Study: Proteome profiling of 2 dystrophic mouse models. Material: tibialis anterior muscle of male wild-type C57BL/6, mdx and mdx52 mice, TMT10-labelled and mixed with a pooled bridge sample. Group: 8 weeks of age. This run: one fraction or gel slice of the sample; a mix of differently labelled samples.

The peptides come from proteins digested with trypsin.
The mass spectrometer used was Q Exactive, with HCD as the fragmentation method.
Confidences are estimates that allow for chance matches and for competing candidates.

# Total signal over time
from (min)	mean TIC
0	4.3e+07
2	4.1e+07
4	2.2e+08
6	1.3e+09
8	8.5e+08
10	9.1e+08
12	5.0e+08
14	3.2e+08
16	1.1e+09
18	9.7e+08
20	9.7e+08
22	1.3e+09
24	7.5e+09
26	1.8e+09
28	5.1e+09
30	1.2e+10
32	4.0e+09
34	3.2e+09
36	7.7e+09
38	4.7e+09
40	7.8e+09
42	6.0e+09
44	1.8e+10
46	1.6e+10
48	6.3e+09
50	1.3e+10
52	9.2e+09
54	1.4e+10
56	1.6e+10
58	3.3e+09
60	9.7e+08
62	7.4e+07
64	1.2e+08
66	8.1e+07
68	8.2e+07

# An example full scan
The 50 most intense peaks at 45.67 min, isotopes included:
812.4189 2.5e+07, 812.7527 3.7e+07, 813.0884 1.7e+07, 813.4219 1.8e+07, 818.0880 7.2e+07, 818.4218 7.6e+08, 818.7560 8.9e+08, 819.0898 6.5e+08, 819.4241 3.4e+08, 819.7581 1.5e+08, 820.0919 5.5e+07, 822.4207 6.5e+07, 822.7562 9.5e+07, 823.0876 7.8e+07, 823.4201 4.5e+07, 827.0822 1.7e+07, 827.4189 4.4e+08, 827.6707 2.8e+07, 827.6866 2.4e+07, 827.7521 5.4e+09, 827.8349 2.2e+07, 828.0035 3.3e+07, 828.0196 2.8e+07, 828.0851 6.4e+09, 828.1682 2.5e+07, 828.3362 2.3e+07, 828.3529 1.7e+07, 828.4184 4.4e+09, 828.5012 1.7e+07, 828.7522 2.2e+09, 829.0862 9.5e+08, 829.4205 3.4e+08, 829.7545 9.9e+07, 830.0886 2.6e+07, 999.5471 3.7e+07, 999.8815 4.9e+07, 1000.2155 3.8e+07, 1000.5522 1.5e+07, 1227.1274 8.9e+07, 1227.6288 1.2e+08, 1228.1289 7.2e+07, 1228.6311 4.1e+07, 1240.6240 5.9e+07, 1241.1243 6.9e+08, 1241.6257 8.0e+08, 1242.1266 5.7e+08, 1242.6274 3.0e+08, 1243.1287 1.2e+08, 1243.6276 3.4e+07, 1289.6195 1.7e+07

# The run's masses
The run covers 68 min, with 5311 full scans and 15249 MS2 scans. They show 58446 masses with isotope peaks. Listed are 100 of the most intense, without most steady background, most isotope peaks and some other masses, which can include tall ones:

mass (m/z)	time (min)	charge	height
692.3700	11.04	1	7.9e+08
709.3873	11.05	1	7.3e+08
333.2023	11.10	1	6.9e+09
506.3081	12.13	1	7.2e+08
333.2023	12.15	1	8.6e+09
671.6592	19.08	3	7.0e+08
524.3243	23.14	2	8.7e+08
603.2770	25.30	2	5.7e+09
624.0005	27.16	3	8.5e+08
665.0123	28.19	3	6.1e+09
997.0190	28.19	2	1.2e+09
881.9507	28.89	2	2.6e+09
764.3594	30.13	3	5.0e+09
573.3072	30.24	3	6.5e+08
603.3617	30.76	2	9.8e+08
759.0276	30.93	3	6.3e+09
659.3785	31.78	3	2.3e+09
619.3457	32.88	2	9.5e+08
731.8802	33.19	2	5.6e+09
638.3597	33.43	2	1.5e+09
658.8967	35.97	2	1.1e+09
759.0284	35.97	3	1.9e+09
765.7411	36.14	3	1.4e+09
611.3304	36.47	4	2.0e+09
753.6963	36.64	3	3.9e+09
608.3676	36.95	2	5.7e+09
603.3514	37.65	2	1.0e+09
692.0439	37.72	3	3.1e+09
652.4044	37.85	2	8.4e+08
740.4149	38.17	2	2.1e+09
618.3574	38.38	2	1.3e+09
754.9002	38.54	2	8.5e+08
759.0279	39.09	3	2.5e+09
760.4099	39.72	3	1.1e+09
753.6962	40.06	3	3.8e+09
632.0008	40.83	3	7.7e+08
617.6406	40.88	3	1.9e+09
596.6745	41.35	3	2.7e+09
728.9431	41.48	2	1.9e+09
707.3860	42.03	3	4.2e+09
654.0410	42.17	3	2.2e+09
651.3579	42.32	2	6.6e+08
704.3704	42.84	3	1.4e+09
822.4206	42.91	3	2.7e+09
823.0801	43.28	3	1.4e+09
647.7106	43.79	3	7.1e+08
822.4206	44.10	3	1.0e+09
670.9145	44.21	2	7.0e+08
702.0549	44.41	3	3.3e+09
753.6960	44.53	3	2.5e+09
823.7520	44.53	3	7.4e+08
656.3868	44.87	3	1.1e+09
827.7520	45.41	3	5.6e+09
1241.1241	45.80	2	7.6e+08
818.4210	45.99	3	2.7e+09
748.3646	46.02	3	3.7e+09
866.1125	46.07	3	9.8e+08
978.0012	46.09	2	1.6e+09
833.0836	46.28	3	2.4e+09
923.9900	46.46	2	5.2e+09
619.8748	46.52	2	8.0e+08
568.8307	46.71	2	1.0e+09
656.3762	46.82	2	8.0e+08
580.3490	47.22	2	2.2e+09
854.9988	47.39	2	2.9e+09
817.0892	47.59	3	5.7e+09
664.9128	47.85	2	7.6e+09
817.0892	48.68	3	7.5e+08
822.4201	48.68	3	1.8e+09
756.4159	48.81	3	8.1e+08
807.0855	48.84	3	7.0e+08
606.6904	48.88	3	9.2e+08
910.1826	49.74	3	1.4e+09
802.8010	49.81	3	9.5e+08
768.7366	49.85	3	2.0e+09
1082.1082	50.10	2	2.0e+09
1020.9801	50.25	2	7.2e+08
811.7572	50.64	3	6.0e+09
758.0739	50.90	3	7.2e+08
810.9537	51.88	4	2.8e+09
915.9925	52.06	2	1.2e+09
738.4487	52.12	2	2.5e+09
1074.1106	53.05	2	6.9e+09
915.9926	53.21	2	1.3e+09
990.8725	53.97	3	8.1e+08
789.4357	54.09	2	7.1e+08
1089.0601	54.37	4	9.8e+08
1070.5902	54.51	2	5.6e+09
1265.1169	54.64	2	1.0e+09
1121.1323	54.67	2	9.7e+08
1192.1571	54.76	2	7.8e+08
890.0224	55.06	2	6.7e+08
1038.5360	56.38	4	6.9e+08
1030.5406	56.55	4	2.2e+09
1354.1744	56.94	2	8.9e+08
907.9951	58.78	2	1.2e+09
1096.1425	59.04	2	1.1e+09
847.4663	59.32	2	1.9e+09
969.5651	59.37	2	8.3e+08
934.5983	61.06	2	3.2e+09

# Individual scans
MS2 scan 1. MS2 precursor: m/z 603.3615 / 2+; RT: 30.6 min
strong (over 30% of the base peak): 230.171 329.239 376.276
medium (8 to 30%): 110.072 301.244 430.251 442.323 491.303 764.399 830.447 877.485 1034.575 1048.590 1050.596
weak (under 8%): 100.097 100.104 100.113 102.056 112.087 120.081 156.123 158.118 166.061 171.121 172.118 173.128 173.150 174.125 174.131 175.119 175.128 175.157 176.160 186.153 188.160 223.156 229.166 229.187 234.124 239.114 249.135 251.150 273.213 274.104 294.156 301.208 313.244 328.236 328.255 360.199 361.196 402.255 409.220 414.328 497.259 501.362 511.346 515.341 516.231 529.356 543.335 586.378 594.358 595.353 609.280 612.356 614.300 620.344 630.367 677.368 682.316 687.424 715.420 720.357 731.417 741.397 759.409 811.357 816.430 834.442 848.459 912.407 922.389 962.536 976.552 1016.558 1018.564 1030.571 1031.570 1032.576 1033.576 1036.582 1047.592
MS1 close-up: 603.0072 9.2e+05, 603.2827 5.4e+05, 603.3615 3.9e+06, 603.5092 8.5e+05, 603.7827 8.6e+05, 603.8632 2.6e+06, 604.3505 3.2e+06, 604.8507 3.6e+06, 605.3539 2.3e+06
Match: [TMT6plex]-VLSGEDK[TMT6plex] [near certain]
Source protein: Hemoglobin subunit alpha (Hba, P01942) (or a close relative)
Ion assignments: 376.28 y1; 491.30 y2; 620.34 y3; 677.37 y4; 764.40 y5; 877.49 y6; 329.24 b1; 442.32 b2; 529.36 b3; 586.38 b4; 715.42 b5; 830.45 b6; 511.35 b3-H2O; 301.24 a1; 414.33 a2; 501.36 a3; 687.42 a5; 594.36 prec-H2O++; 274.10 internal-SGE; 102.06 immonium E; 230.17 cleaved tag

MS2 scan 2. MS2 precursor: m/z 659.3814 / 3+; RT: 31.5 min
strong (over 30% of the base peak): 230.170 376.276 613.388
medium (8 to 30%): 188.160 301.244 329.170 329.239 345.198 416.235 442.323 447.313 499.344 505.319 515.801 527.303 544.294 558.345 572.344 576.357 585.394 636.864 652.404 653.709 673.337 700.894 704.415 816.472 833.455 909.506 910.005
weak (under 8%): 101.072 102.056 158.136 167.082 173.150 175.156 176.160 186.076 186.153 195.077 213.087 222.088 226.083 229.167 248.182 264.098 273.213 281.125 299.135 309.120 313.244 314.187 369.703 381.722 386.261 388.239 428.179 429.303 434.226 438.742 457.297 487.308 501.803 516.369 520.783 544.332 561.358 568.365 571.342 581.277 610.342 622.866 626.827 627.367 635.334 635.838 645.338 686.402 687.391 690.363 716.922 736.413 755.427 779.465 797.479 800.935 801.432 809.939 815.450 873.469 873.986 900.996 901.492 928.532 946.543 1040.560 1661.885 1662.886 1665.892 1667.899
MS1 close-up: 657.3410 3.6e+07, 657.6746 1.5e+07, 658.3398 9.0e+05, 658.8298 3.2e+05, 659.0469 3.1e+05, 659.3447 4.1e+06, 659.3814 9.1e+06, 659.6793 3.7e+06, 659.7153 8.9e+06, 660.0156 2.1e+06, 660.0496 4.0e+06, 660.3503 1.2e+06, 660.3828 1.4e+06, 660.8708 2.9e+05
Match: [TMT6plex]-DAQEK[TMT6plex]LEQAEK[TMT6plex] [near certain]
Source protein: Tropomyosin beta chain (Tpm2, P58774)
Ion assignments: 376.28 y1; 505.32 y2; 576.36 y3; 704.42 y4; 833.46 y5; 946.54 y6; 652.40 y7++; 716.92 y8++; 816.47 y10++; 345.20 b1; 416.24 b2; 544.29 b3; 673.34 b4; 515.80 b5++; 572.34 b6++; 636.86 b7++; 700.89 b8++; 736.41 b9++; 800.94 b10++; 487.31 y2-H2O; 558.35 y3-H2O; 686.40 y4-H2O; 687.39 y4-NH3; 815.45 y5-H2O; 928.53 y6-H2O; 388.24 a2; 645.34 a4; 653.71 prec-NH3+++; 101.07 immonium Q; 102.06 immonium E; 230.17 cleaved tag; 801.43 b10++ isotope

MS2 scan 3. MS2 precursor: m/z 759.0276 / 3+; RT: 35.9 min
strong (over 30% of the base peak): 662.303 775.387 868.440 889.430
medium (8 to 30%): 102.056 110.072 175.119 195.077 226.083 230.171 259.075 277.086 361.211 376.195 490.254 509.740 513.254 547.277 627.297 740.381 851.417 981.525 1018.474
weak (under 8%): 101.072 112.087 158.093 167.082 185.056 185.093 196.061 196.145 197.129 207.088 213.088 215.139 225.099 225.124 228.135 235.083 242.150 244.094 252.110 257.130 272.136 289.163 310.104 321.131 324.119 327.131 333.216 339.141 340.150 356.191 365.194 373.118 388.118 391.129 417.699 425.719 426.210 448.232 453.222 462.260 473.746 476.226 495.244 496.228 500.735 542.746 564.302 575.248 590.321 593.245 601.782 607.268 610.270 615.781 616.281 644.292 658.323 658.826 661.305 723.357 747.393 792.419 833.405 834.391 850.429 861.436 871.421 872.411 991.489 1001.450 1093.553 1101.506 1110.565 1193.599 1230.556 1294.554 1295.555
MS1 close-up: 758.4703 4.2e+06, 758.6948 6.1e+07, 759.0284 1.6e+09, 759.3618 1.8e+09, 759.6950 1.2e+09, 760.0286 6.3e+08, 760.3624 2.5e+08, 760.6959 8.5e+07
Match: [TMT6plex]-MEGDLNEM[Oxidation]EIQLNHSNR [near certain]
Source protein: Myosin-1 (Myh1, Q5SX40) (or a close relative)
Ion assignments: 175.12 y1; 289.16 y2; 376.20 y3; 513.25 y4; 257.13 y4++; 627.30 y5; 740.38 y6; 868.44 y7; 981.53 y8; 1110.57 y9; 361.21 b1; 490.25 b2; 547.28 b3; 662.30 b4; 775.39 b5; 889.43 b6; 1018.47 b7; 1294.55 b9; 158.09 y1-NH3; 272.14 y2-NH3; 495.24 y4-H2O; 496.23 y4-NH3; 610.27 y5-NH3; 723.36 y6-NH3; 850.43 y7-H2O; 851.42 y7-NH3; 425.72 y7-H2O++; 426.21 y7-NH3++; 1193.60 y10-CH4SO; 644.29 b4-H2O; 871.42 b6-H2O; 872.41 b6-NH3; 1001.45 b7-NH3; 1101.51 b8-CH4SO; 1230.56 b9-CH4SO; 333.22 a1; 462.26 a2; 747.39 a5; 861.44 a6; 207.09 internal-HS-H2O; 225.10 internal-HS; 226.08 internal-NE-H2O; 228.14 internal-LN; 242.15 internal-IQ; 244.09 internal-NE; 252.11 internal-NH; 259.08 internal-EM[Oxidation]-H2O; 277.09 internal-EM[Oxidation]; 321.13 internal-NHS-H2O; 339.14 internal-NHS; 356.19 internal-QLN; 365.19 internal-LNH; 373.12 internal-NEM[Oxidation]-H2O; 391.13 internal-NEM[Oxidation]; 101.07 immonium Q; 102.06 immonium E; 110.07 immonium H; 112.09 immonium R-NH3; 230.17 cleaved tag; 1295.56 b9 isotope

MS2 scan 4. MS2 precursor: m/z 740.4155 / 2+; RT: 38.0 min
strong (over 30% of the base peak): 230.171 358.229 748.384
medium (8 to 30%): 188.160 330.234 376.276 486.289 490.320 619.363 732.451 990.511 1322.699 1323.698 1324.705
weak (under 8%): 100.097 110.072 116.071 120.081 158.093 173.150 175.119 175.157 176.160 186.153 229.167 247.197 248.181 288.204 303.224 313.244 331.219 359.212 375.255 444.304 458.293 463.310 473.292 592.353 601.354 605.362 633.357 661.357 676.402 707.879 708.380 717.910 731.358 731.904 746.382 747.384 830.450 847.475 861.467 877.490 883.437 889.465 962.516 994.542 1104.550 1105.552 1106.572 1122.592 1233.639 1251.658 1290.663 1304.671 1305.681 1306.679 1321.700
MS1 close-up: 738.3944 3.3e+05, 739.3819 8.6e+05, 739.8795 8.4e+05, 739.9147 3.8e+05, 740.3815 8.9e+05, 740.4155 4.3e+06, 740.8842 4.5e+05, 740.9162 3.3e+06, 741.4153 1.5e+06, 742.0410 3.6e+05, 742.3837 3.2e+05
Match: [TMT6plex]-QQFDLENK[TMT6plex] [near certain]
Source protein: Phosphoglucomutase-1 (Pgm1, Q9D0F9)
Ion assignments: 376.28 y1; 490.32 y2; 619.36 y3; 732.45 y4; 847.48 y5; 994.54 y6; 1122.59 y7; 358.23 b1; 486.29 b2; 633.36 b3; 748.38 b4; 861.47 b5; 990.51 b6; 1104.55 b7; 473.29 y2-NH3; 601.35 y3-H2O; 830.45 y5-NH3; 731.36 b4-NH3; 330.23 a1; 458.29 a2; 605.36 a3; 962.52 a6; 731.90 prec-NH3++; 120.08 immonium F; 230.17 cleaved tag

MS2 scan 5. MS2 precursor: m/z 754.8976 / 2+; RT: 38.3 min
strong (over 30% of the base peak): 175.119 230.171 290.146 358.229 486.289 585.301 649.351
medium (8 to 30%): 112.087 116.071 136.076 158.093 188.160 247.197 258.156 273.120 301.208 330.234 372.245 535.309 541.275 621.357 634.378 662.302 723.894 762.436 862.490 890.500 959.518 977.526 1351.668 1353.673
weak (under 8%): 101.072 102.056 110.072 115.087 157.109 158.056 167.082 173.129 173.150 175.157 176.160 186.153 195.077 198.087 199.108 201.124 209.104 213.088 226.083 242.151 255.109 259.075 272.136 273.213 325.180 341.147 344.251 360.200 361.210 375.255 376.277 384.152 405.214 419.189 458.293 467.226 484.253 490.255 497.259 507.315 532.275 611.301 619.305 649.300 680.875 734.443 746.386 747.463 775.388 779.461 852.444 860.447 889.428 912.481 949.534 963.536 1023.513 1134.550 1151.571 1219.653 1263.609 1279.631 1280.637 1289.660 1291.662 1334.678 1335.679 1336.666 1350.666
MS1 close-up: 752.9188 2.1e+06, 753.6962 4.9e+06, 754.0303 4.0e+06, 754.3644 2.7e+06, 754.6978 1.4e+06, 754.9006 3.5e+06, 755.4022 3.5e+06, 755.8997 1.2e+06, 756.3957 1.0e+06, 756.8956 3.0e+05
Match: [TMT6plex]-QQYLQSIEDR [near certain]
Source protein: Succinate dehydrogenase [ubiquinone] iron-sulfur subunit, mitochondrial (Sdhb, Q9CQA3)
Ion assignments: 175.12 y1; 290.15 y2; 419.19 y3; 532.28 y4; 619.31 y5; 860.45 y7; 1023.51 y8; 1151.57 y9; 358.23 b1; 486.29 b2; 649.35 b3; 762.44 b4; 890.50 b5; 977.53 b6; 1219.65 b8; 1334.68 b9; 157.11 y1-H2O; 158.09 y1-NH3; 272.14 y2-H2O; 273.12 y2-NH3; 1134.55 y9-NH3; 959.52 b6-H2O; 330.23 a1; 458.29 a2; 621.36 a3; 734.44 a4; 949.53 a6; 746.39 prec-NH3++; 173.13 internal-SI-CO; 201.12 internal-SI; 242.15 internal-LQ; 405.21 internal-QYL; 101.07 immonium Q; 102.06 immonium E; 112.09 immonium R-NH3; 136.08 immonium Y; 230.17 cleaved tag; 1335.68 b9 isotope

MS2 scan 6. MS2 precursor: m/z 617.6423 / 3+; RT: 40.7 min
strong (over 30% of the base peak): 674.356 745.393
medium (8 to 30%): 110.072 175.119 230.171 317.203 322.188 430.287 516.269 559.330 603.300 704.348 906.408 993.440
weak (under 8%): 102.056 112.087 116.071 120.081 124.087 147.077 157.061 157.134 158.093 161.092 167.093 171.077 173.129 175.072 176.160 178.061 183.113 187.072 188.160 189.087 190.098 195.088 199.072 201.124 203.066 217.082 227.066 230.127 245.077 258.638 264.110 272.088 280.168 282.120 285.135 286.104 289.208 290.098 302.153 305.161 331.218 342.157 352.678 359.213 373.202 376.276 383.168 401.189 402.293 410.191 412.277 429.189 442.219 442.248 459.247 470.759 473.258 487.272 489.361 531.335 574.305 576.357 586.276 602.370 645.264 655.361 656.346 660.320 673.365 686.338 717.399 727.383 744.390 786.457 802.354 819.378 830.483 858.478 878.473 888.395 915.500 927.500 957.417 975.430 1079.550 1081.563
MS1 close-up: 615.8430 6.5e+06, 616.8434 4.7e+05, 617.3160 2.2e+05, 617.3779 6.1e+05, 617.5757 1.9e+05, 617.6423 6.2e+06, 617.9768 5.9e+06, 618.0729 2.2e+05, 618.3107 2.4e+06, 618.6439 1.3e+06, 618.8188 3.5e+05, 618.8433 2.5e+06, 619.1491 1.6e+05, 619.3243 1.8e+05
Match: [TMT6plex]-SLEDALSSDTSGHFR [near certain]
Source protein: Annexin A6 (Anxa6, P14824)
Ion assignments: 175.12 y1; 322.19 y2; 459.25 y3; 230.13 y3++; 516.27 y4; 258.64 y4++; 603.30 y5; 302.15 y5++; 704.35 y6; 352.68 y6++; 819.38 y7; 410.19 y7++; 906.41 y8; 993.44 y9; 317.20 b1; 430.29 b2; 559.33 b3; 674.36 b4; 745.39 b5; 858.48 b6; 158.09 y1-NH3; 305.16 y2-NH3; 442.22 y3-NH3; 586.28 y5-NH3; 686.34 y6-H2O; 802.35 y7-NH3; 401.19 y7-H2O++; 888.40 y8-H2O; 975.43 y9-H2O; 412.28 b2-H2O; 656.35 b4-H2O; 727.38 b5-H2O; 927.50 b7-H2O; 289.21 a1; 402.29 a2; 531.34 a3; 717.40 a5; 830.48 a6; 147.08 internal-SS-CO; 157.06 internal-SS-H2O; 161.09 internal-TS-CO; 167.09 internal-GH-CO; 171.08 internal-TS-H2O; 173.13 internal-LS-CO; 175.07 internal-SS; 183.11 internal-LS-H2O; 187.07 internal-DA; 189.09 internal-TS; 195.09 internal-GH; 199.07 internal-DT-H2O; 201.12 internal-LS; 203.07 internal-SD; 217.08 internal-DT; 227.07 internal-ED-H2O; 245.08 internal-ED; 264.11 internal-SGH-H2O; 272.09 internal-SSD-H2O; 282.12 internal-SGH; 285.14 internal-HF; 290.10 internal-SSD; 342.16 internal-GHF; 383.17 internal-TSGH; 429.19 internal-SGHF; 102.06 immonium E; 110.07 immonium H; 112.09 immonium R-NH3; 120.08 immonium F; 230.17 cleaved tag

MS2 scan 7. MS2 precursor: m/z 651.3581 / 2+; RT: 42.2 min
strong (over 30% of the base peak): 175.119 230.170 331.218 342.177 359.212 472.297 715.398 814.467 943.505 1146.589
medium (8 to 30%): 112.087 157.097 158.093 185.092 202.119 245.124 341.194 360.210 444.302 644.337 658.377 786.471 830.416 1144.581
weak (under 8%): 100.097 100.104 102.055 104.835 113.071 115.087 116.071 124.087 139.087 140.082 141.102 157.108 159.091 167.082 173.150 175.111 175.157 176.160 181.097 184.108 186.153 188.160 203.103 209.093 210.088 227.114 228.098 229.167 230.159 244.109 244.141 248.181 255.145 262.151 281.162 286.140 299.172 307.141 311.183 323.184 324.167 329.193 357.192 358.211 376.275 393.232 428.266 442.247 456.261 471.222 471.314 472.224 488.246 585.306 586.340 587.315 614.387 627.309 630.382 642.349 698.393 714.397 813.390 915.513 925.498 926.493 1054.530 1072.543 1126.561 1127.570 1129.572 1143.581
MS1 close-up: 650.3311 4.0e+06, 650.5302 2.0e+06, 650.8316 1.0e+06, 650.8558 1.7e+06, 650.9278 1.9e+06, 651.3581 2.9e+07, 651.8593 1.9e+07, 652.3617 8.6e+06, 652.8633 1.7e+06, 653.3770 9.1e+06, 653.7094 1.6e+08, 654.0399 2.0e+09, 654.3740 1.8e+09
Match: [TMT6plex]-EIWGVEPSR [near certain]
Source protein: Glycogen phosphorylase, muscle form (Pygm, Q9WUB3)
Ion assignments: 175.12 y1; 262.15 y2; 488.25 y4; 587.32 y5; 644.34 y6; 830.42 y7; 359.21 b1; 472.30 b2; 658.38 b3; 715.40 b4; 814.47 b5; 943.51 b6; 157.11 y1-H2O; 158.09 y1-NH3; 244.14 y2-H2O; 245.12 y2-NH3; 341.19 y3-H2O; 342.18 y3-NH3; 471.22 y4-NH3; 627.31 y6-NH3; 813.39 y7-NH3; 925.50 b6-H2O; 331.22 a1; 444.30 a2; 630.38 a3; 786.47 a5; 915.51 a6; 642.35 prec-H2O++; 157.10 internal-GV; 167.08 internal-PS-H2O; 185.09 internal-PS; 244.11 internal-WG; 286.14 internal-GVE; 357.19 internal-IWG; 456.26 internal-IWGV; 102.06 immonium E; 112.09 immonium R-NH3; 159.09 immonium W; 230.17 cleaved tag

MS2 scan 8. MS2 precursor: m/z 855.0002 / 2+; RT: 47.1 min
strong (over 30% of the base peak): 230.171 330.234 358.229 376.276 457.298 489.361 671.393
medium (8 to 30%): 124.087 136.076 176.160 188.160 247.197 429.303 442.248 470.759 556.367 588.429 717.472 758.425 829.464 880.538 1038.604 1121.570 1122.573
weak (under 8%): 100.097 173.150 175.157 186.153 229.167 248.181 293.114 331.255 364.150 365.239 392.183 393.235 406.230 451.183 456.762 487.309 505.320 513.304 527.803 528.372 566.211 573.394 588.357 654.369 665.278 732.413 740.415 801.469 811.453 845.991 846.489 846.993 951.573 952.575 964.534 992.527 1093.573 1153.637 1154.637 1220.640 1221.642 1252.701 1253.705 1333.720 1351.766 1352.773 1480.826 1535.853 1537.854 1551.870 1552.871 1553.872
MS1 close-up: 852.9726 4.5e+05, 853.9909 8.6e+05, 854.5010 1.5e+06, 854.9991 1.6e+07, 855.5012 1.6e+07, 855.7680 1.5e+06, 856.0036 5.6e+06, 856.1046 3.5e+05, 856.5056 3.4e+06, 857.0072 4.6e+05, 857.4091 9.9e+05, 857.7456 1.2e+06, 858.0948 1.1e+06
Match: [TMT6plex]-QVVDSAYEVIK[TMT6plex] [near certain]
Source protein: L-lactate dehydrogenase A chain (Ldha, P06151)
Ion assignments: 376.28 y1; 489.36 y2; 588.43 y3; 717.47 y4; 880.54 y5; 951.57 y6; 1038.60 y7; 1153.64 y8; 1252.70 y9; 1351.77 y10; 358.23 b1; 457.30 b2; 556.37 b3; 671.39 b4; 758.43 b5; 829.46 b6; 992.53 b7; 1121.57 b8; 1220.64 b9; 1333.72 b10; 654.37 b4-NH3; 740.42 b5-H2O; 811.45 b6-H2O; 330.23 a1; 429.30 a2; 528.37 a3; 801.47 a6; 964.53 a7; 1093.57 a8; 845.99 prec-H2O++; 846.49 prec-NH3++; 293.11 internal-YE; 364.15 internal-AYE; 392.18 internal-YEV; 451.18 internal-SAYE; 136.08 immonium Y; 230.17 cleaved tag; 846.99 prec-NH3++ isotope; 952.58 y6 isotope; 1122.57 b8 isotope; 1154.64 y8 isotope; 1221.64 b9 isotope; 1352.77 y10 isotope

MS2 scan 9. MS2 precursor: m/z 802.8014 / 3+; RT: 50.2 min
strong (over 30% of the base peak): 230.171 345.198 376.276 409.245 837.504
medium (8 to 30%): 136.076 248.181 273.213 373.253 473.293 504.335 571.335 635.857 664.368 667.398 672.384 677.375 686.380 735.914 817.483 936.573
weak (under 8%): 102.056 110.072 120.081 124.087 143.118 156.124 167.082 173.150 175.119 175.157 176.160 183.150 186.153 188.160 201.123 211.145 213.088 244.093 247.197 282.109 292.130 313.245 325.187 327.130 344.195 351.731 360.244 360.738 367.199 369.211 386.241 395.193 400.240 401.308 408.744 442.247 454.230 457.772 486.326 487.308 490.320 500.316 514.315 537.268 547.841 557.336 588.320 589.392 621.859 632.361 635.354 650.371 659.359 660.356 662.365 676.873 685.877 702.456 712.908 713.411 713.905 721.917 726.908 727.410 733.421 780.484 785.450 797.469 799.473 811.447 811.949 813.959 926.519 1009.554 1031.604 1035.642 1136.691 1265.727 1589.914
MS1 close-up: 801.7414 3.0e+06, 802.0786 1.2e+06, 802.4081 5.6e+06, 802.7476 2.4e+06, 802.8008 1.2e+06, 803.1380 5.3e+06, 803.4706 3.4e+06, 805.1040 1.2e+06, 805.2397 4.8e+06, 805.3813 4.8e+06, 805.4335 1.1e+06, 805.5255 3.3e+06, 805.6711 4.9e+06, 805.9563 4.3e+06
Match: [TMT6plex]-N[Deamidated]K[TMT6plex]DPLNETVVGLYQK[TMT6plex] [near certain]
Source protein: Myosin-4 (Myh4, Q5SX39) (or a close relative)
Ion assignments: 376.28 y1; 504.34 y2; 667.40 y3; 780.48 y4; 837.50 y5; 936.57 y6; 1035.64 y7; 1136.69 y8; 1265.73 y9; 1589.91 y12; 1031.60 y14++; 345.20 b1; 702.46 b2; 351.73 b2++; 817.48 b3; 409.25 b3++; 457.77 b4++; 514.32 b5++; 571.34 b6++; 635.86 b7++; 686.38 b8++; 735.91 b9++; 785.45 b10++; 813.96 b11++; 486.33 y2-H2O; 487.31 y2-NH3; 650.37 y3-NH3; 799.47 b3-H2O; 400.24 b3-H2O++; 677.38 b8-H2O++; 726.91 b9-H2O++; 183.15 internal-PL-CO; 201.12 internal-TV; 211.15 internal-PL; 213.09 internal-DP; 244.09 internal-NE; 292.13 internal-YQ; 325.19 internal-PLN; 454.23 internal-PLNE; 473.29 internal-K[TMT6plex]D; 102.06 immonium E; 136.08 immonium Y; 230.17 cleaved tag; 727.41 b9-H2O++ isotope

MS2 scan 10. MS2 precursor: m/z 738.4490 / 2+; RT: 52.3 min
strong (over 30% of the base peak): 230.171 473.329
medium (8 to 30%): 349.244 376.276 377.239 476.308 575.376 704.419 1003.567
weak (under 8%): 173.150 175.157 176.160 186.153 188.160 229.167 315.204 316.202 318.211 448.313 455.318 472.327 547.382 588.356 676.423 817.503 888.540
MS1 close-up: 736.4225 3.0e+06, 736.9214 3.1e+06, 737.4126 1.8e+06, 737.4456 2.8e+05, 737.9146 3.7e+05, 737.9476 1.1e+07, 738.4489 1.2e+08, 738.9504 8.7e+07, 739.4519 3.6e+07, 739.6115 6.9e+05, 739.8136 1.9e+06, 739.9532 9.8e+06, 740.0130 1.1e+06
Match: [TMT6plex]-FVVELADPK[TMT6plex] [near certain]
Source protein: Myosin-binding protein C, slow-type (Mybpc1, A0A571BEN1)
Ion assignments: 376.28 y1; 473.33 y2; 588.36 y3; 377.24 b1; 476.31 b2; 575.38 b3; 704.42 b4; 817.50 b5; 888.54 b6; 1003.57 b7; 455.32 y2-H2O; 349.24 a1; 448.31 a2; 547.38 a3; 676.42 a4; 230.17 cleaved tag

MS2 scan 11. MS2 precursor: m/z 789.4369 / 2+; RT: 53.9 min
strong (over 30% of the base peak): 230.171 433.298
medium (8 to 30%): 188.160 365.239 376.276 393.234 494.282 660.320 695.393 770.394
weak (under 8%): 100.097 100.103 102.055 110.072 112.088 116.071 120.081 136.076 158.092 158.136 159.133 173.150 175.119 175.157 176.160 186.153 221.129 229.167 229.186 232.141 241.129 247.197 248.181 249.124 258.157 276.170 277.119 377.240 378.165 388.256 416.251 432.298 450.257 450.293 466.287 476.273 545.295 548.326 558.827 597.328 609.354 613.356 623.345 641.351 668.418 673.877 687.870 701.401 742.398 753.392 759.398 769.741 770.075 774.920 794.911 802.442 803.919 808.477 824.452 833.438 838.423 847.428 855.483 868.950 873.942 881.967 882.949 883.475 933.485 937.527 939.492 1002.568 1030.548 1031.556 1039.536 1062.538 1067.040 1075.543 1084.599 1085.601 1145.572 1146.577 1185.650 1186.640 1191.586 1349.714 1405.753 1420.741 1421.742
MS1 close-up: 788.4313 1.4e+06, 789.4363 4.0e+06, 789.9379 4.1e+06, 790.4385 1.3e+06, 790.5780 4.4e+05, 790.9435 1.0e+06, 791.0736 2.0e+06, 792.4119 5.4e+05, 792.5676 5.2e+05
Match: [TMT6plex]-YTFEIFDGK[TMT6plex] [near certain]
Source protein: Myomesin 2 (Myom2, Q14BI5)
Ion assignments: 376.28 y1; 433.30 y2; 548.33 y3; 695.39 y4; 808.48 y5; 937.53 y6; 1084.60 y7; 393.23 b1; 494.28 b2; 641.35 b3; 770.39 b4; 883.48 b5; 1030.55 b6; 1145.57 b7; 476.27 b2-H2O; 623.35 b3-H2O; 365.24 a1; 466.29 a2; 613.36 a3; 742.40 a4; 855.48 a5; 221.13 internal-TF-CO; 249.12 internal-TF; 277.12 internal-FE; 378.17 internal-TFE; 102.06 immonium E; 120.08 immonium F; 136.08 immonium Y; 230.17 cleaved tag; 1031.56 b6 isotope; 1085.60 y7 isotope; 1146.58 b7 isotope

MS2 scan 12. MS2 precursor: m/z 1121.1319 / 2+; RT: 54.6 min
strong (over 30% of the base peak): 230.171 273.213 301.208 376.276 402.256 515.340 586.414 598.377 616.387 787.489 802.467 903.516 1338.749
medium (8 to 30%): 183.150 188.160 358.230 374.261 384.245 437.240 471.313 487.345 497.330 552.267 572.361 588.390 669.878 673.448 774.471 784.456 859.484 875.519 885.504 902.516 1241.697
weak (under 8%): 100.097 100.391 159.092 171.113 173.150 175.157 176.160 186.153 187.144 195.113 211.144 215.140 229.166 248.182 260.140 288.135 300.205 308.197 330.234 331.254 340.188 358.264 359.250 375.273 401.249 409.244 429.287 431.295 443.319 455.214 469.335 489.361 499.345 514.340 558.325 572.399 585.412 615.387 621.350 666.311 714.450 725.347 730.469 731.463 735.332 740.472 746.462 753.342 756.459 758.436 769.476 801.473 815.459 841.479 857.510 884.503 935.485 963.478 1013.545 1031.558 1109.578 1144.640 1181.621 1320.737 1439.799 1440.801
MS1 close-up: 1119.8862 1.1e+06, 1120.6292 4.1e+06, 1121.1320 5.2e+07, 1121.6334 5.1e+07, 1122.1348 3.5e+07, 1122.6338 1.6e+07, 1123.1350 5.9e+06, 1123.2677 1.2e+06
Match: [TMT6plex]-ATLTWTPPLEDGGSPIK[TMT6plex] [near certain]
Source protein: Titin (Ttn, A2ASS6)
Ion assignments: 376.28 y1; 489.36 y2; 586.41 y3; 673.45 y4; 730.47 y5; 787.49 y6; 902.52 y7; 1031.56 y8; 1144.64 y9; 1241.70 y10; 621.35 y10++; 1338.75 y11; 669.88 y11++; 1439.80 y12; 301.21 b1; 402.26 b2; 515.34 b3; 616.39 b4; 802.47 b5; 903.52 b6; 358.26 y1-H2O; 359.25 y1-NH3; 769.48 y6-H2O; 884.50 y7-H2O; 1013.55 y8-H2O; 1320.74 y11-H2O; 384.25 b2-H2O; 497.33 b3-H2O; 598.38 b4-H2O; 784.46 b5-H2O; 885.50 b6-H2O; 273.21 a1; 374.26 a2; 487.35 a3; 588.39 a4; 774.47 a5; 875.52 a6; 183.15 internal-PL-CO; 187.14 internal-TL-CO; 195.11 internal-PP; 211.14 internal-PL; 215.14 internal-TL; 260.14 internal-TW-CO; 288.14 internal-TW; 308.20 internal-PPL; 340.19 internal-PLE; 409.24 internal-TPPL; 437.24 internal-PPLE; 455.21 internal-PLED; 552.27 internal-PPLED; 159.09 immonium W; 230.17 cleaved tag; 1440.80 y12 isotope

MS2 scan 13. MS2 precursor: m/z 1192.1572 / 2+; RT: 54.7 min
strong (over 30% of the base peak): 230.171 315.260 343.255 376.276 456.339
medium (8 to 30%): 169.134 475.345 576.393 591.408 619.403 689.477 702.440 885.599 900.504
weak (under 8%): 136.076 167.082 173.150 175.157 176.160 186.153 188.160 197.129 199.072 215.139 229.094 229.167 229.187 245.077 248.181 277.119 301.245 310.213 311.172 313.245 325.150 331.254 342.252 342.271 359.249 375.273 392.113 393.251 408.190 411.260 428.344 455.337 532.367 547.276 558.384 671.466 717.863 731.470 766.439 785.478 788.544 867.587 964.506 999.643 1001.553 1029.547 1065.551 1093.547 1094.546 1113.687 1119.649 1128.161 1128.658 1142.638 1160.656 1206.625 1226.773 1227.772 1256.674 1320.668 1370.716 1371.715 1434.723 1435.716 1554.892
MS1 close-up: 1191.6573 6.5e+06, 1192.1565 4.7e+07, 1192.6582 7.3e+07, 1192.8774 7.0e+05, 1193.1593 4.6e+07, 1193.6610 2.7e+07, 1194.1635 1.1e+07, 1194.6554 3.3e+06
Match: [TMT6plex]-ILYM[Oxidation]M[Oxidation]DEINNPVLTVK[TMT6plex] [near certain]
Source protein: Cytochrome c oxidase subunit 2 (Mtco2, P00405)
Ion assignments: 376.28 y1; 475.35 y2; 576.39 y3; 689.48 y4; 788.54 y5; 885.60 y6; 999.64 y7; 1113.69 y8; 1226.77 y9; 343.26 b1; 456.34 b2; 619.40 b3; 766.44 b4; 359.25 y1-NH3; 558.38 y3-H2O; 671.47 y4-H2O; 867.59 y6-H2O; 702.44 b4-CH4SO; 964.51 b6-CH4SO; 1093.55 b7-CH4SO; 1206.63 b8-CH4SO; 1320.67 b9-CH4SO; 1434.72 b10-CH4SO; 315.26 a1; 428.34 a2; 591.41 a3; 169.13 internal-PV-CO; 197.13 internal-PV; 215.14 internal-LT; 229.09 internal-NN; 245.08 internal-DE; 310.21 internal-PVL; 311.17 internal-NPV; 392.11 internal-M[Oxidation]DE; 411.26 internal-PVLT; 136.08 immonium Y; 230.17 cleaved tag; 1227.77 y9 isotope; 1435.72 b10-CH4SO isotope

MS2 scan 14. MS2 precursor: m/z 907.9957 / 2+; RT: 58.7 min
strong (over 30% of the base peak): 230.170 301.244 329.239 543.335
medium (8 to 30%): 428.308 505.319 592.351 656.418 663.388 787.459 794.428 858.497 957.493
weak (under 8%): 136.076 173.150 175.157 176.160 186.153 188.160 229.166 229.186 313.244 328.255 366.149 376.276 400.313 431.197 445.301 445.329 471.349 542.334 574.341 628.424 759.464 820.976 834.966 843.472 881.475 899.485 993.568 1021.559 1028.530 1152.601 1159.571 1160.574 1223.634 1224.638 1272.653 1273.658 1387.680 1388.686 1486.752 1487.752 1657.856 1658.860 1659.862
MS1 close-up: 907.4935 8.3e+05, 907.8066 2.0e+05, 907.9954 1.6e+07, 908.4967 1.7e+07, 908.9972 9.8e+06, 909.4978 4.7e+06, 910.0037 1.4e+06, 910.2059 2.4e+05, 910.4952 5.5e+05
Match: [TMT6plex]-VVDLMAYMASK[TMT6plex]E [near certain]
Source protein: Glyceraldehyde-3-phosphate dehydrogenase (Gapdh, P16858)
Ion assignments: 505.32 y2; 592.35 y3; 663.39 y4; 794.43 y5; 957.49 y6; 1028.53 y7; 1159.57 y8; 1272.65 y9; 1387.68 y10; 1486.75 y11; 329.24 b1; 428.31 b2; 543.34 b3; 656.42 b4; 787.46 b5; 858.50 b6; 1021.56 b7; 1152.60 b8; 1223.63 b9; 574.34 y3-H2O; 301.24 a1; 400.31 a2; 628.42 a4; 759.46 a5; 993.57 a7; 899.49 prec-NH3++; 366.15 internal-MAY; 431.20 internal-DLMA; 445.30 internal-SK[TMT6plex]; 136.08 immonium Y; 230.17 cleaved tag; 1160.57 y8 isotope; 1224.64 b9 isotope; 1273.66 y9 isotope; 1388.69 y10 isotope; 1487.75 y11 isotope

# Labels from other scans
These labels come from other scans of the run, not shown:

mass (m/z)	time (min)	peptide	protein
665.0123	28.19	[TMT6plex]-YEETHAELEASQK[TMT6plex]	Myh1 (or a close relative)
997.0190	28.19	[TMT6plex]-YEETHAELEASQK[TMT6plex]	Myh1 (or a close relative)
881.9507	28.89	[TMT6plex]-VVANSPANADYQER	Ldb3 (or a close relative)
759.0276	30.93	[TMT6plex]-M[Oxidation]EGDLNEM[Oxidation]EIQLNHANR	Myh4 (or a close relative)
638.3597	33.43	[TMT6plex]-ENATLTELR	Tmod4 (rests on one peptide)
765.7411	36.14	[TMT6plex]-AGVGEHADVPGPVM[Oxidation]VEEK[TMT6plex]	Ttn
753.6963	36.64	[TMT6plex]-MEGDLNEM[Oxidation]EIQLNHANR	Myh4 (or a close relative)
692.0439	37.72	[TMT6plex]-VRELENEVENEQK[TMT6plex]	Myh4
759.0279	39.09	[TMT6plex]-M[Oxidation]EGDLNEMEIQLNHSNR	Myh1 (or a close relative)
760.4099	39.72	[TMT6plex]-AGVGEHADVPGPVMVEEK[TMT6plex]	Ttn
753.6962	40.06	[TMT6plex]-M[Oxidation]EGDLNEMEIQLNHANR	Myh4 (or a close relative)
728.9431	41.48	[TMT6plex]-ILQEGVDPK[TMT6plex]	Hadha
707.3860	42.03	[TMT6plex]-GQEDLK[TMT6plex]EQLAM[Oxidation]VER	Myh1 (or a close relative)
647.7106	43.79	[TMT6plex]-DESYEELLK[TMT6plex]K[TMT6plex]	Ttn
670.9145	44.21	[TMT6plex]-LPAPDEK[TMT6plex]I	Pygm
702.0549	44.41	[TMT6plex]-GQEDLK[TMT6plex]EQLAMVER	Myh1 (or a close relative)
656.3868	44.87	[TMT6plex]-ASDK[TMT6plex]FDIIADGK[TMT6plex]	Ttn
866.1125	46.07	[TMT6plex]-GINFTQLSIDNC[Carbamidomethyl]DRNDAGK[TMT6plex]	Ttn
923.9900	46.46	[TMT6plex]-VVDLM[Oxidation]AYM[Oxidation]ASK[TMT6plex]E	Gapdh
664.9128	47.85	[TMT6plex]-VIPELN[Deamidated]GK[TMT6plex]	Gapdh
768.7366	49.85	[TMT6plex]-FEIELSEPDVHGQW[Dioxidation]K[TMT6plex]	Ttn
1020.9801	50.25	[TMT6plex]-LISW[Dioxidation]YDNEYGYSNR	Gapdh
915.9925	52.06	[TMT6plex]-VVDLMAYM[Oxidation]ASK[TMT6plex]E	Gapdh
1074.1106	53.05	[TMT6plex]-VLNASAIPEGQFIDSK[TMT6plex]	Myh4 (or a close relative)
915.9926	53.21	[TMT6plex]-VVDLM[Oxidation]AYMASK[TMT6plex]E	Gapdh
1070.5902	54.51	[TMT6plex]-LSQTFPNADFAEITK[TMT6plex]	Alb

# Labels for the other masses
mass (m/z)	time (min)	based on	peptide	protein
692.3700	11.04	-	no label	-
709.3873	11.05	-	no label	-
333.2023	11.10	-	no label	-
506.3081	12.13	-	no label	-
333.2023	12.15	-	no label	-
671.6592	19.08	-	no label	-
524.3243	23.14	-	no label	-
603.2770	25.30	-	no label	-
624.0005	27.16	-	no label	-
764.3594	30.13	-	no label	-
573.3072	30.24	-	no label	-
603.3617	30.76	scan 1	[TMT6plex]-VLSGEDK[TMT6plex]	Hba (or a close relative)
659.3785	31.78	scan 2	[TMT6plex]-DAQEK[TMT6plex]LEQAEK[TMT6plex]	Tpm2
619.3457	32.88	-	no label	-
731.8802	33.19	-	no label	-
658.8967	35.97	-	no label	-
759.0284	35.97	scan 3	[TMT6plex]-MEGDLNEM[Oxidation]EIQLNHSNR	Myh1 (or a close relative)
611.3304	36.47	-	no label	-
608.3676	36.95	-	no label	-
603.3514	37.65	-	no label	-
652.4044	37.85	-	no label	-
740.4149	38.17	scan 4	[TMT6plex]-QQFDLENK[TMT6plex]	Pgm1
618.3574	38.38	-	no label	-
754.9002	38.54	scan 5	[TMT6plex]-QQYLQSIEDR	Sdhb
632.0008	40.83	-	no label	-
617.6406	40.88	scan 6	[TMT6plex]-SLEDALSSDTSGHFR	Anxa6
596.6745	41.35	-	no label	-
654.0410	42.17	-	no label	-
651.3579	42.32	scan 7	[TMT6plex]-EIWGVEPSR	Pygm
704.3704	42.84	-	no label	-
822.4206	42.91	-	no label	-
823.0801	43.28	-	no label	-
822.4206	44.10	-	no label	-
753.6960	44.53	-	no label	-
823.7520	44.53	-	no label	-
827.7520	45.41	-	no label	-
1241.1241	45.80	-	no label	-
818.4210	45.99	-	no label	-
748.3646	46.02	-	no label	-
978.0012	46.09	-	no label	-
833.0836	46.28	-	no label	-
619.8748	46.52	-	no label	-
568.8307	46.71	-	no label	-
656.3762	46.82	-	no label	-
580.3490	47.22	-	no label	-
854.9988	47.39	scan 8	[TMT6plex]-QVVDSAYEVIK[TMT6plex]	Ldha
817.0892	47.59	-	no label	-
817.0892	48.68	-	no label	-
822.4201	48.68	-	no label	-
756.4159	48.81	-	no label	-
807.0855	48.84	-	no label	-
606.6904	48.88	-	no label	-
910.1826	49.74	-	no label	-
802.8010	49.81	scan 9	[TMT6plex]-N[Deamidated]K[TMT6plex]DPLNETVVGLYQK[TMT6plex]	Myh4 (or a close relative)
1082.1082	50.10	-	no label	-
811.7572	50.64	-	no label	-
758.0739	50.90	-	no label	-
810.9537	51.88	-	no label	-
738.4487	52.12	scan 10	[TMT6plex]-FVVELADPK[TMT6plex]	Mybpc1
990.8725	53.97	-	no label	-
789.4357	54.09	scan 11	[TMT6plex]-YTFEIFDGK[TMT6plex]	Myom2
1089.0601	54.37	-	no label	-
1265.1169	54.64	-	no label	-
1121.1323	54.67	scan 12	[TMT6plex]-ATLTWTPPLEDGGSPIK[TMT6plex]	Ttn
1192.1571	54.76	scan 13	[TMT6plex]-ILYM[Oxidation]M[Oxidation]DEINNPVLTVK[TMT6plex]	Mtco2
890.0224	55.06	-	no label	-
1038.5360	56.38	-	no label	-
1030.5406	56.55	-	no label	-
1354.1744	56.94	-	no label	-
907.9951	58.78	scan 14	[TMT6plex]-VVDLMAYMASK[TMT6plex]E	Gapdh
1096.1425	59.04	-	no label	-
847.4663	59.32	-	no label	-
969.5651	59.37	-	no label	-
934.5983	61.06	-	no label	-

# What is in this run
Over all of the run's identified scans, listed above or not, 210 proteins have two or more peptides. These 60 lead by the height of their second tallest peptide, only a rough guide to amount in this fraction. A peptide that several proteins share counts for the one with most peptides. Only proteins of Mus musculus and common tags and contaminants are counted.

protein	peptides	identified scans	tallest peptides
Myosin-4 (Myh4, Q5SX39)	95	176	6.9e+09 6.3e+09 3.1e+09
Glyceraldehyde-3-phosphate dehydrogenase (Gapdh, P16858)	4	32	7.6e+09 5.2e+09 7.2e+08
Myosin-1 (Myh1, Q5SX40)	23	75	6.1e+09 4.2e+09 2.5e+09
Titin (Ttn, A2ASS6)	167	250	2.0e+09 1.8e+09 1.4e+09
Glycogen phosphorylase, muscle form (Pygm, Q9WUB3)	14	28	7.0e+08 6.6e+08 6.0e+08
Trifunctional enzyme subunit alpha, mitochondrial (Hadha, Q8BMS1)	4	7	1.9e+09 6.2e+08 3.7e+07
Myosin light chain 1/3, skeletal muscle isoform (Myl1, P05977)	7	25	7.2e+09 3.4e+08 7.4e+07
Sarcoplasmic/endoplasmic reticulum calcium ATPase 1 (Atp2a1, Q8R429)	17	27	5.7e+08 3.1e+08 2.2e+08
Fructose-bisphosphate aldolase A (Aldoa, P05064)	8	12	4.0e+08 3.0e+08 1.8e+08
Tropomyosin beta chain (Tpm2, P58774)	16	36	2.3e+09 2.7e+08 1.4e+08
Nebulin (Neb, A0A571BF58)	53	65	5.6e+08 2.3e+08 1.3e+08
Albumin (Alb, P07724)	8	13	5.6e+09 2.1e+08 2.4e+07
Stress-70 protein, mitochondrial (Hspa9, P38647)	6	10	4.7e+08 1.9e+08 4.8e+07
Glycogen debranching enzyme (Agl, F8VPN4)	4	8	2.3e+08 1.7e+08 1.1e+07
Myosin regulatory light chain 11 (Myl11, P97457)	15	35	2.3e+08 1.6e+08 1.4e+08
Myomesin 2 (Myom2, Q14BI5)	13	19	7.1e+08 1.6e+08 8.1e+07
Voltage-dependent L-type calcium channel subunit alpha-1S (Cacna1s, Q02789)	3	5	5.9e+08 1.5e+08 3.9e+06
Actin, alpha skeletal muscle (Acta1, P68134)	12	20	2.0e+08 1.3e+08 8.4e+07
Troponin T, fast skeletal muscle (Tnnt3, Q9QZ47)	8	16	1.2e+08 1.2e+08 9.0e+07
L-lactate dehydrogenase A chain (Ldha, P06151)	6	10	2.9e+09 8.9e+07 7.0e+07
Parvalbumin alpha (Pvalb, P32848)	4	8	1.1e+08 7.9e+07 5.1e+06
Troponin C, skeletal muscle (Tnnc2, P20801)	6	9	2.2e+08 6.9e+07 2.6e+07
Succinate dehydrogenase [ubiquinone] iron-sulfur subunit, mitochondrial (Sdhb, Q9CQA3)	3	6	8.5e+08 6.6e+07 8.5e+06
ATP synthase F(1) complex catalytic subunit beta, mitochondrial (Atp5f1b, P56480)	6	12	9.3e+07 6.5e+07 2.1e+07
Tropomyosin alpha-1 chain (Tpm1, P58771)	13	16	4.7e+08 6.4e+07 2.7e+07
Creatine kinase M-type (Ckm, P07310)	8	19	2.5e+09 6.3e+07 3.5e+07
26S proteasome non-ATPase regulatory subunit 2 (Psmd2, Q8VDM4)	2	3	8.8e+07 6.1e+07
PDZ and LIM domain protein 5 (Pdlim5, Q8CI51)	5	6	2.7e+08 5.8e+07 4.7e+06
Alpha-actinin-3 (Actn3, O88990)	18	20	5.4e+07 4.9e+07 4.3e+07
Phosphoglycerate kinase 1 (Pgk1, P09411)	3	6	5.2e+07 4.3e+07 1.3e+07
ADP/ATP translocase 1 (Slc25a4, P48962)	2	2	5.8e+07 4.2e+07
Striated muscle-specific serine/threonine-protein kinase (Speg, Q62407)	2	2	1.4e+08 4.2e+07
AHNAK nucleoprotein (Ahnak, E9Q616)	9	12	8.7e+07 3.4e+07 2.8e+07
ATP synthase F(1) complex subunit alpha, mitochondrial (Atp5f1a, Q03265)	6	6	5.4e+07 3.4e+07 1.6e+07
CAP-Gly domain-containing linker protein 1 (Clip1, Q922J3)	4	5	1.1e+08 3.3e+07 3.2e+07
Myomesin-1 (Myom1, Q62234)	7	9	8.1e+07 3.2e+07 1.9e+07
Aconitate hydratase, mitochondrial (Aco2, Q99KI0)	6	8	3.7e+07 3.0e+07 1.5e+07
Keratin, type I cytoskeletal 10 (KRT10, P13645, Homo sapiens), a common contaminant	3	3	9.2e+07 3.0e+07 1.1e+07
Probable ATP-dependent RNA helicase DDX5 (Ddx5, Q61656)	2	2	1.2e+08 3.0e+07
Myosin-binding protein C, slow-type (Mybpc1, A0A571BEN1)	8	10	2.5e+09 2.8e+07 1.1e+07
Protein arginine N-methyltransferase 1 (Prmt1, Q9JIF0)	3	3	1.5e+08 2.7e+07 7.2e+06
Vinculin (Vcl, Q64727)	2	3	1.1e+08 2.7e+07
Ubiquitin carboxyl-terminal hydrolase 47 (Usp47, Q8BY87)	2	3	4.0e+07 2.6e+07
Cytoplasmic aconitate hydratase (Aco1, P28271)	2	2	2.9e+07 2.6e+07
Alpha-actinin-2 (Actn2, Q9JI91)	11	15	4.1e+07 2.5e+07 1.7e+07
Obscurin (Obscn, A2AAJ9)	10	11	3.0e+07 2.5e+07 2.3e+07
Cytochrome c oxidase subunit 2 (Mtco2, P00405)	2	7	7.8e+08 2.4e+07
Sarcalumenin (Srl, Q7TQ48)	5	6	2.5e+07 2.4e+07 8.0e+06
Transferrin receptor protein 1 (Tfrc, Q62351)	2	2	4.7e+07 2.3e+07
Phosphoglucomutase-1 (Pgm1, Q9D0F9)	5	6	2.1e+09 2.2e+07 6.4e+06
PDZ and LIM domain protein 3 (Pdlim3, A0A1B0GSX6)	3	6	6.1e+07 2.2e+07 5.3e+06
Pyruvate kinase PKM (Pkm, P52480)	6	7	3.9e+07 2.0e+07 9.4e+06
Beta-enolase (Eno3, P21550)	5	5	2.9e+07 2.0e+07 1.2e+07
Malate dehydrogenase, mitochondrial (Mdh2, P08249)	4	4	2.1e+07 2.0e+07 5.1e+06
Adenylate kinase isoenzyme 1 (Ak1, Q9R0Y5)	3	4	1.0e+08 2.0e+07 4.5e+06
Desmin (Des, P31001)	10	12	1.8e+07 1.8e+07 9.1e+06
Heat shock protein HSP 90-beta (Hsp90ab1, P11499)	4	6	5.4e+08 1.8e+07 1.4e+07
DNA damage-binding protein 1 (Ddb1, Q3U1J4)	2	4	4.9e+07 1.8e+07
Cytochrome b-c1 complex subunit Rieske, mitochondrial (Uqcrfs1, Q9CR68)	2	3	7.5e+07 1.8e+07
Tubulin alpha-4A chain (Tuba4a, P68368) (or a close relative)	2	4	4.5e+07 1.7e+07